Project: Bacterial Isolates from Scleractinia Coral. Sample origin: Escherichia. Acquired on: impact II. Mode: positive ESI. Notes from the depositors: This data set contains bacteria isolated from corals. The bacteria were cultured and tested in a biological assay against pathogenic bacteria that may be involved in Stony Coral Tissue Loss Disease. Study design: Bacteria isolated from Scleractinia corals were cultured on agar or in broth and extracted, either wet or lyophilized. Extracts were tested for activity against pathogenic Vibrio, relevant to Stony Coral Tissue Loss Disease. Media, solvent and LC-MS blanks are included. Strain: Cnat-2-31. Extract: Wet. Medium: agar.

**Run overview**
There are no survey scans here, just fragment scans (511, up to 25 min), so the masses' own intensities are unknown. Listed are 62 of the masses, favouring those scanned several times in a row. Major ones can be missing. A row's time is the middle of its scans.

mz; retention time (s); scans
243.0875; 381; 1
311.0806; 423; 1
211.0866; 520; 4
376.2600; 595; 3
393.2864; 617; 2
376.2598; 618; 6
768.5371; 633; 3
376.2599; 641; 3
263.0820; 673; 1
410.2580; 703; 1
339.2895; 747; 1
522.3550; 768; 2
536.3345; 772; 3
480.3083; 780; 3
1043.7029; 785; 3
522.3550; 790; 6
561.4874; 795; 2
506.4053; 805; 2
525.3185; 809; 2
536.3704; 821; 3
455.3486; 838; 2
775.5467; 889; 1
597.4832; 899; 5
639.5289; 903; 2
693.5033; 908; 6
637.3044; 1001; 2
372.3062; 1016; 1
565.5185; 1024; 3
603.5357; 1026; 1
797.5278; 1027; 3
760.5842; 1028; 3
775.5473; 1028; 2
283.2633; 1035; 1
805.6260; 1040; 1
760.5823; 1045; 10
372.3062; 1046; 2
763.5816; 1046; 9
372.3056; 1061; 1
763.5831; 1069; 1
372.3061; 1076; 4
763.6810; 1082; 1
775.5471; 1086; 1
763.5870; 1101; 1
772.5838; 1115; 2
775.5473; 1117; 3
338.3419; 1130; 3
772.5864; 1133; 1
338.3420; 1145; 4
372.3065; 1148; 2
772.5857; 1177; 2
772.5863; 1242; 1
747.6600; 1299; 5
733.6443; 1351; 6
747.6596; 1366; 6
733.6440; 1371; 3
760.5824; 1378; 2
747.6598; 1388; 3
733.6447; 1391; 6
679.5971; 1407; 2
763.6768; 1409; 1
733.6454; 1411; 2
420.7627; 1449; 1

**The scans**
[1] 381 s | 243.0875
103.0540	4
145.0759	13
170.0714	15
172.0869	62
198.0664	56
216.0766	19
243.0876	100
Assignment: C12H10N4O2, seen as [M+H]+. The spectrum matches lumichrome, Cc1cc2nc3nc(O)nc(O)c3nc2cc1C (MSI level 2). Compound class: Organoheterocyclic compounds > Pteridines and derivatives.
Peaks:
103.0540 = C8H7+
145.0759 = C9H9N2+ (loss of C3H2N2O2)
170.0714 = C10H8N3+ (loss of C2H3NO2)
172.0869 = C10H10N3+ (loss of C2HNO2)
198.0664 = C11H8N3O+ (loss of CH3NO)
216.0766 = C11H10N3O2+ (loss of HCN)
243.0876 = C12H11N4O2+ (precursor)

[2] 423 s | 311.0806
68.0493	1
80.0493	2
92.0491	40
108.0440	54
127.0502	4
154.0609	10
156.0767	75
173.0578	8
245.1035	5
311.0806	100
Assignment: Level 2: Sulfadimethoxine | C12H14N4O4S | [M+H]+ | COc1cc(NS(=O)(=O)c2ccc(N)cc2)nc(OC)n1. Compound class: Benzenoids > Benzene and substituted derivatives.
Peaks:
68.0493 = C4H6N+
92.0491 = C6H6N+ from *c1ccc(N)cc1
108.0440 = C6H6NO+
127.0502 = C5H7N2O2+
154.0609 = C6H8N3O2+ from *Nc1cc(OC)nc(OC)n1
156.0767 = C6H10N3O2+ from *Nc1cc(OC)nc(OC)n1
173.0578 = C9H7N3O+•
245.1035 = C12H13N4O2+ (loss of H2O2S)
311.0806 = C12H15N4O4S+ (precursor)

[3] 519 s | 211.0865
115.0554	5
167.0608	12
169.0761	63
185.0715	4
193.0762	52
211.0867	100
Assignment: Likely 1-acetyl beta carboline, CC(=O)c1nccc2c1[nH]c1ccccc12 (C13H10N2O, [M+H]+). Confidence 0.74.
Peaks:
167.0608 = C11H7N2+ (loss of C2H4O)
169.0761 = C11H9N2+ (loss of C2H2O)
185.0715 = C11H9N2O+ (loss of C2H2)
193.0762 = C13H9N2+ (loss of H2O)
211.0867 = C13H11N2O+ (precursor)
Possible structures for C13H10N2O [M+H]+ (probability):
74% 1-acetyl beta carboline, CC(=O)c1nccc2c1[nH]c1ccccc12
5% 1-(3H-benzo[e]benzimidazol-2-yl)ethanone, CC(=O)c1nc2c(ccc3ccccc32)[nH]1
21% other

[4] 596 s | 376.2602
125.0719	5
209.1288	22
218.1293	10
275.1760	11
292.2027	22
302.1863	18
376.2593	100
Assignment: Tentatively CC(C)(C)C(=O)Nc1cc(NC(=O)C(C)(C)C)cc(NC(=O)C(C)(C)C)c1 (C21H33N3O3, [M+H]+). Confidence 0.68. Class: Benzene and substituted derivatives.
Peaks:
209.1288 = C11H17N2O2+
218.1293 = C12H16N3O+
275.1760 = C16H23N2O2+
292.2027 = C16H26N3O2+ (loss of C5H8O)
302.1863 = C17H24N3O2+ (loss of C4H10O)
376.2593 = C21H34N3O3+ (precursor)
Possible structures for C21H33N3O3 [M+H]+ (probability):
68% CC(C)(C)C(=O)Nc1cc(NC(=O)C(C)(C)C)cc(NC(=O)C(C)(C)C)c1
32% other

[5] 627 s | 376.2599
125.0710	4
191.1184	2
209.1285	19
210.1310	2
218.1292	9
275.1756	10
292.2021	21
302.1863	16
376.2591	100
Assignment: Tentatively CC(C)(C)C(=O)Nc1cc(NC(=O)C(C)(C)C)cc(NC(=O)C(C)(C)C)c1 (C21H33N3O3, [M+H]+). Confidence 0.69. Class: Benzene and substituted derivatives.
Peaks:
125.0710 = C6H9N2O+
191.1184 = C11H15N2O+
209.1285 = C11H17N2O2+
218.1292 = C12H16N3O+
275.1756 = C16H23N2O2+
292.2021 = C16H26N3O2+ (loss of C5H8O)
302.1863 = C17H24N3O2+ (loss of C4H10O)
376.2591 = C21H34N3O3+ (precursor)
Possible structures for C21H33N3O3 [M+H]+ (probability):
69% CC(C)(C)C(=O)Nc1cc(NC(=O)C(C)(C)C)cc(NC(=O)C(C)(C)C)c1
31% other

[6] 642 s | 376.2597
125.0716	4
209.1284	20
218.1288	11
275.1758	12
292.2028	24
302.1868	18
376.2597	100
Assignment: Tentatively CC(C)(C)C(=O)Nc1cc(NC(=O)C(C)(C)C)cc(NC(=O)C(C)(C)C)c1 (C21H33N3O3, [M+H]+). Confidence 0.68. Class: Benzene and substituted derivatives.
Peaks:
125.0716 = C6H9N2O+
209.1284 = C11H17N2O2+
218.1288 = C12H16N3O+
275.1758 = C16H23N2O2+
292.2028 = C16H26N3O2+ (loss of C5H8O)
302.1868 = C17H24N3O2+ (loss of C4H10O)
376.2597 = C21H34N3O3+ (precursor)
Possible structures for C21H33N3O3 [M+H]+ (probability):
68% CC(C)(C)C(=O)Nc1cc(NC(=O)C(C)(C)C)cc(NC(=O)C(C)(C)C)c1
32% other

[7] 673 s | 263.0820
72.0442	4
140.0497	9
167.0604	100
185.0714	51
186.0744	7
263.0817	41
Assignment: Tentatively furan-2-yl(9H-pyrido[3,4-b]indol-1-yl)methanone, O=C(c1ccco1)c1nccc2c1[nH]c1ccccc12 (C16H10N2O2, [M+H]+). Confidence 0.65.
Peaks:
140.0497 = C10H6N+
167.0604 = C11H7N2+ (loss of C5H4O2)
263.0817 = C16H11N2O2+ (precursor)
Possible structures for C16H10N2O2 [M+H]+ (probability):
65% furan-2-yl(9H-pyrido[3,4-b]indol-1-yl)methanone, O=C(c1ccco1)c1nccc2c1[nH]c1ccccc12
3% furan-2-yl(pyrrolo[1,2-a]quinoxalin-4-yl)methanone, O=C(c1ccco1)c1nc2ccccc2n2cccc12
32% other

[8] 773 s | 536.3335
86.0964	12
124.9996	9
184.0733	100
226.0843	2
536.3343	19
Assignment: Ion C26H51NO8P+, likely [M+H]+ of C26H50NO8P; structure open. Confidence 0.88. Class: Glycerophospholipids.
Peaks:
86.0964 = C5H12N+
124.9996 = C2H6O4P+
536.3343 = C26H51NO8P+ (precursor)

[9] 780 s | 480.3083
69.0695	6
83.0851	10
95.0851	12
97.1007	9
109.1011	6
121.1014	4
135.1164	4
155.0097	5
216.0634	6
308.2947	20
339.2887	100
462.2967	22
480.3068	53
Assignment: Lipid: LPE 18:1 (C23H46NO7P, [M+H]+).
Peaks:
69.0695 = C5H9+
83.0851 = C6H11+
95.0851 = C7H11+
97.1007 = C7H13+
109.1011 = C8H13+
121.1014 = C9H13+
135.1164 = C10H15+
155.0097 = C3H8O5P+
216.0634 = C5H15NO6P+
308.2947 = C20H38NO+
339.2887 = C21H39O3+
462.2967 = C23H45NO6P+ (loss of H2O)
480.3068 = C23H47NO7P+ (precursor)

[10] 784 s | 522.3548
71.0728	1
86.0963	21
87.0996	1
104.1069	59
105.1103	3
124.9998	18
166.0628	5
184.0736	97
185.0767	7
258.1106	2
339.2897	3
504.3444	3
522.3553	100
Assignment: Fragments are those of a lysophosphatidylcholine. Mass fits LPC 18:1, C26H52NO7P, as [M+H]+.
Peaks:
86.0963 = C5H12N+
104.1069 = C5H14NO+
124.9998 = C2H6O4P+
166.0628 = C5H13NO3P+
522.3553 = C26H53NO7P+ (precursor)

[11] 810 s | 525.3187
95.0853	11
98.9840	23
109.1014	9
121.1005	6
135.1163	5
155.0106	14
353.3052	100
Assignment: A weak lead: LPG 19:1, C25H49O9P, [M+H]+. Confidence 0.62.
Peaks:
95.0853 = C7H11+
98.9840 = H4O4P+
109.1014 = C8H13+
121.1005 = C9H13+
135.1163 = C10H15+
155.0106 = C3H8O5P+
353.3052 = C22H41O3+

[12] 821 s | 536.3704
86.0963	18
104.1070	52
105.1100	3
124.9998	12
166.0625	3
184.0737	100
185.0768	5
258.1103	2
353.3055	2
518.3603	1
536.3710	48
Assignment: lysophosphatidylcholine; LPC 19:1; C27H54NO7P; [M+H]+.
Peaks:
86.0963 = C5H12N+
104.1070 = C5H14NO+
124.9998 = C2H6O4P+
536.3710 = C27H55NO7P+ (precursor)

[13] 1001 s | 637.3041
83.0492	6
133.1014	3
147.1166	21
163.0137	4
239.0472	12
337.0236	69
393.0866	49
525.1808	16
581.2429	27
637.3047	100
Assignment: Tentatively CC(C)(C)c1ccc(OP2(=O)OCC3(CO2)COP(=O)(Oc2ccc(C(C)(C)C)cc2C(C)(C)C)OC3)c(C(C)(C)C)c1 (C33H50O8P2, [M+H]+). Confidence 0.63.
Peaks:
83.0492 = C5H7O+
133.1014 = C10H13+
147.1166 = C11H15+
239.0472 = C11H12O4P+
337.0236 = C11H15O8P2+
393.0866 = C15H23O8P2+
525.1808 = C25H35O8P2+
581.2429 = C29H43O8P2+ (loss of C4H8)
637.3047 = C33H51O8P2+ (precursor)
Possible structures for C33H50O8P2 [M+H]+ (probability):
63% CC(C)(C)c1ccc(OP2(=O)OCC3(CO2)COP(=O)(Oc2ccc(C(C)(C)C)cc2C(C)(C)C)OC3)c(C(C)(C)C)c1
37% other

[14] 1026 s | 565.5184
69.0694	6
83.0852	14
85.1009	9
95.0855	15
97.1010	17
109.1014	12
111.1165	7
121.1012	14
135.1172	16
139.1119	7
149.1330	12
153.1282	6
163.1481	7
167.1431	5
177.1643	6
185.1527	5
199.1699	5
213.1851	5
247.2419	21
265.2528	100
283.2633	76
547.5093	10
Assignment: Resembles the [M+H]+ spectrum of DG 36:2 (m/z 621.5453); the precursor differs by -C3H4O. Formula C36H68O4, [M+H]+. The formula is firmer than the structure.
Peaks:
69.0694 = C5H9+
83.0852 = C6H11+
85.1009 = C6H13+
95.0855 = C7H11+
97.1010 = C7H13+
109.1014 = C8H13+
111.1165 = C8H15+
121.1012 = C9H13+
135.1172 = C10H15+
139.1119 = C9H15O+
149.1330 = C11H17+
153.1282 = C10H17O+
163.1481 = C12H19+
167.1431 = C11H19O+
177.1643 = C13H21+
199.1699 = C12H23O2+
213.1851 = C13H25O2+
247.2419 = C18H31+
265.2528 = C18H33O+
283.2633 = C18H35O2+
547.5093 = C36H67O3+ (loss of H2O)

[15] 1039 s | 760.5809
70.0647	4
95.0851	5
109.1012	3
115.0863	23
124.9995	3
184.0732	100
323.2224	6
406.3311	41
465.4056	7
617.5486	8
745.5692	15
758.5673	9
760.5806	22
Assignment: [M+H]+ of PC 34:1, C42H82NO8P (rule-based lipid annotation).
Peaks:
95.0851 = C7H11+
323.2224 = C19H31O4+
406.3311 = C25H44NO3+
465.4056 = C26H58O4P+
617.5486 = C40H73O4+
760.5806 = C42H83NO8P+ (precursor)

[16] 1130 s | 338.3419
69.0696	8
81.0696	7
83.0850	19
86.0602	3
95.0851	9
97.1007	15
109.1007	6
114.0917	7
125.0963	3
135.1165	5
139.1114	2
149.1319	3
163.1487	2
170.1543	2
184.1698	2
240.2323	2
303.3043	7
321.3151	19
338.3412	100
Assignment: C22H43NO, [M+H]+: FA 22:1 amide or an isomer (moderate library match). Double-bond position and branching are not determined. (fatty acid amide).
Peaks:
69.0696 = C5H9+
81.0696 = C6H9+
83.0850 = C6H11+
95.0851 = C7H11+
97.1007 = C7H13+
109.1007 = C8H13+
114.0917 = C6H12NO+
135.1165 = C10H15+
149.1319 = C11H17+
303.3043 = C22H39+ (loss of H2O + NH3)
321.3151 = C22H41O+ (loss of NH3)
338.3412 = C22H44NO+ (precursor)

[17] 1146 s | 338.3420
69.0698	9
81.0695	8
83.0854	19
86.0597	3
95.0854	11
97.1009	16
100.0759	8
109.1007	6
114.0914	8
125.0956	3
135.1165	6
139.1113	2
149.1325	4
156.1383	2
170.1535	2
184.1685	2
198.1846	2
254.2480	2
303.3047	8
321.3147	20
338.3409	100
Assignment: Tentative: FA 22:1 amide (C22H43NO, [M+H]+). Class: fatty acid amide.
Peaks:
69.0698 = C5H9+
81.0695 = C6H9+
83.0854 = C6H11+
95.0854 = C7H11+
97.1009 = C7H13+
100.0759 = C5H10NO+
109.1007 = C8H13+
114.0914 = C6H12NO+
135.1165 = C10H15+
149.1325 = C11H17+
303.3047 = C22H39+ (loss of H2O + NH3)
321.3147 = C22H41O+ (loss of NH3)
338.3409 = C22H44NO+ (precursor)

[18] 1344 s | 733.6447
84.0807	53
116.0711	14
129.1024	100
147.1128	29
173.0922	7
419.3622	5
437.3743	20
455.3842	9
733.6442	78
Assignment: Ion C45H85N2O5+, likely [M+H]+ of C45H84N2O5; structure open. Confidence 0.86.
Peaks:
84.0807 = C5H10N+
116.0711 = C5H10NO2+
129.1024 = C6H13N2O+
147.1128 = C6H15N2O2+
173.0922 = C7H13N2O3+
419.3622 = C26H47N2O2+
437.3743 = C26H49N2O3+
455.3842 = C26H51N2O4+
733.6442 = C45H85N2O5+ (precursor)
Possible structures for C45H84N2O5 [M+H]+ (probability):
50% CCCCCCCCCC=CCCCCCCCC(=O)OC(C=CCCCCCCCCC)CCCCCCCCC(=O)NC(CCCN)C(=O)O
50% other

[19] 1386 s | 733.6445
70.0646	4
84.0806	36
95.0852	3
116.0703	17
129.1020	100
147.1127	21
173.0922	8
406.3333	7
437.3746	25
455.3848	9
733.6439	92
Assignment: Ion C45H85N2O5+, likely [M+H]+ of C45H84N2O5; structure open. Confidence 0.86.
Peaks:
70.0646 = C4H8N+
84.0806 = C5H10N+
116.0703 = C5H10NO2+
129.1020 = C6H13N2O+
147.1127 = C6H15N2O2+
173.0922 = C7H13N2O3+
437.3746 = C26H49N2O3+
455.3848 = C26H51N2O4+
733.6439 = C45H85N2O5+ (precursor)
Possible structures for C45H84N2O5 [M+H]+ (probability):
50% CCCCCCCCCC=CCCCCCCCC(=O)OC(C=CCCCCCCCCC)CCCCCCCCC(=O)NC(CCCN)C(=O)O
50% other

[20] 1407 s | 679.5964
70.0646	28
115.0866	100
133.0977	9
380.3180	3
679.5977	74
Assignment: [M+H]+ of C41H78N2O5; a weak lead is CCCCCCCCC=CCCCCCCCC(=O)OC(CCCCCCCCC)CCCCCCCC(=O)NC(CCCN)C(=O)O or something close to it. Confidence 0.53. Class: Carboxylic acids and derivatives.
Peaks:
70.0646 = C4H8N+
115.0866 = C5H11N2O+
133.0977 = C5H13N2O2+
679.5977 = C41H79N2O5+ (precursor)

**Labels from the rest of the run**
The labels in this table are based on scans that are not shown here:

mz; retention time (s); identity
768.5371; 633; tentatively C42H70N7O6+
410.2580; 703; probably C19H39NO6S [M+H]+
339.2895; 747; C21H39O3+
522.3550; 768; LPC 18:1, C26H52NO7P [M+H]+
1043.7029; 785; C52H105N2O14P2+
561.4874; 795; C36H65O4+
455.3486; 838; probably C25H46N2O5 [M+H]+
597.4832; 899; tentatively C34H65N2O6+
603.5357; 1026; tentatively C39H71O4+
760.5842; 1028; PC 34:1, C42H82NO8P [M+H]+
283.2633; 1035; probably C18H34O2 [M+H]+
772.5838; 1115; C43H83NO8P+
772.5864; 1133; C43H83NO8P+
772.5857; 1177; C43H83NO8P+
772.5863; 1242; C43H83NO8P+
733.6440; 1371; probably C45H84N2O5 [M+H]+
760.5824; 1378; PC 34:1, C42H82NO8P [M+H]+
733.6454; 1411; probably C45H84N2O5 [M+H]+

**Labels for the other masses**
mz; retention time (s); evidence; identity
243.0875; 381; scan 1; putatively lumichrome, C12H10N4O2 [M+H]+
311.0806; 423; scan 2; putatively Sulfadimethoxine, C12H14N4O4S [M+H]+, often an added standard
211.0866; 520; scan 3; likely 1-acetyl beta carboline, C13H10N2O [M+H]+
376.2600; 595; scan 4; tentatively CC(C)(C)C(=O)Nc1cc(NC(=O)C(C)(C)C)cc(NC(=O)C(C)(C)C)c1, C21H33N3O3 [M+H]+, usually a lab contaminant
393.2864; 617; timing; probably [M+NH4]+ of the molecule that gives 376.2598 (C21H33N3O3), usually a lab contaminant
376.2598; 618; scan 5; tentatively CC(C)(C)C(=O)Nc1cc(NC(=O)C(C)(C)C)cc(NC(=O)C(C)(C)C)c1, C21H33N3O3 [M+H]+, usually a lab contaminant
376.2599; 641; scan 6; tentatively CC(C)(C)C(=O)Nc1cc(NC(=O)C(C)(C)C)cc(NC(=O)C(C)(C)C)c1, C21H33N3O3 [M+H]+, usually a lab contaminant
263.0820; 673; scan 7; tentatively furan-2-yl(9H-pyrido[3,4-b]indol-1-yl)methanone, C16H10N2O2 [M+H]+
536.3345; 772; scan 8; probably C26H50NO8P [M+H]+
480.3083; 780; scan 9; LPE 18:1, C23H46NO7P [M+H]+
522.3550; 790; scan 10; LPC 18:1, C26H52NO7P [M+H]+
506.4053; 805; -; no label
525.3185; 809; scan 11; tentatively LPG 19:1, C25H49O9P [M+H]+
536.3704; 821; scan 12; LPC 19:1, C27H54NO7P [M+H]+
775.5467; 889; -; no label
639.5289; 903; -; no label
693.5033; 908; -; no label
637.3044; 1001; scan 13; tentatively CC(C)(C)c1ccc(OP2(=O)OCC3(CO2)COP(=O)(Oc2ccc(C(C)(C)C)cc2C(C)(C)C)OC3)c(C(C)(C)C)c1, C33H50O8P2 [M+H]+, usually a lab contaminant
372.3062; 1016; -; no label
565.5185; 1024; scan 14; probably C36H68O4 [M+H]+
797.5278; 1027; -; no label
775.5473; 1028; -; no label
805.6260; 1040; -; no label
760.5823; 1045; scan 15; PC 34:1, C42H82NO8P [M+H]+
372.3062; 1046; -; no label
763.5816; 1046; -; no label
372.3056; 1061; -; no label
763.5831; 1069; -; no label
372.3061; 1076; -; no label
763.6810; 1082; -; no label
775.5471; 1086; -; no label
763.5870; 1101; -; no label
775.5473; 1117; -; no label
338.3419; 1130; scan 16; tentatively FA 22:1 amide or an isomer, C22H43NO [M+H]+, usually a lab contaminant
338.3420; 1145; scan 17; tentatively FA 22:1 amide or an isomer, C22H43NO [M+H]+, usually a lab contaminant
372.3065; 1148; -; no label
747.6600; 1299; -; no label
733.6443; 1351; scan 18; probably C45H84N2O5 [M+H]+
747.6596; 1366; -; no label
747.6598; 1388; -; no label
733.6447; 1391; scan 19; probably C45H84N2O5 [M+H]+
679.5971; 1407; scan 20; tentatively CCCCCCCCC=CCCCCCCCC(=O)OC(CCCCCCCCC)CCCCCCCC(=O)NC(CCCN)C(=O)O or an isomer, C41H78N2O5 [M+H]+
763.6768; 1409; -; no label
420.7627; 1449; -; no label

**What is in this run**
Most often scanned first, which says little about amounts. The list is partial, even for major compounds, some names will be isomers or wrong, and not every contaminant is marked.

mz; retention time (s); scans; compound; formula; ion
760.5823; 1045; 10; PC 34:1; C42H82NO8P; [M+H]+
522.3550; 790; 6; LPC 18:1; C26H52NO7P; [M+H]+
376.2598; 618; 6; tentatively CC(C)(C)C(=O)Nc1cc(NC(=O)C(C)(C)C)cc(NC(=O)C(C)(C)C)c1, usually a lab contaminant; C21H33N3O3; [M+H]+
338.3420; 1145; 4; tentatively FA 22:1 amide or an isomer, usually a lab contaminant; C22H43NO; [M+H]+
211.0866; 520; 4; likely 1-acetyl beta carboline; C13H10N2O; [M+H]+
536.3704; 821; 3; LPC 19:1; C27H54NO7P; [M+H]+
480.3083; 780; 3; LPE 18:1; C23H46NO7P; [M+H]+
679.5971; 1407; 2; tentatively CCCCCCCCC=CCCCCCCCC(=O)OC(CCCCCCCCC)CCCCCCCC(=O)NC(CCCN)C(=O)O or an isomer; C41H78N2O5; [M+H]+
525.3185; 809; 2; tentatively LPG 19:1; C25H49O9P; [M+H]+
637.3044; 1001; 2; tentatively CC(C)(C)c1ccc(OP2(=O)OCC3(CO2)COP(=O)(Oc2ccc(C(C)(C)C)cc2C(C)(C)C)OC3)c(C(C)(C)C)c1, usually a lab contaminant; C33H50O8P2; [M+H]+
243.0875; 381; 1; putatively lumichrome; C12H10N4O2; [M+H]+
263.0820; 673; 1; tentatively furan-2-yl(9H-pyrido[3,4-b]indol-1-yl)methanone; C16H10N2O2; [M+H]+
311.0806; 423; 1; putatively Sulfadimethoxine, often an added standard; C12H14N4O4S; [M+H]+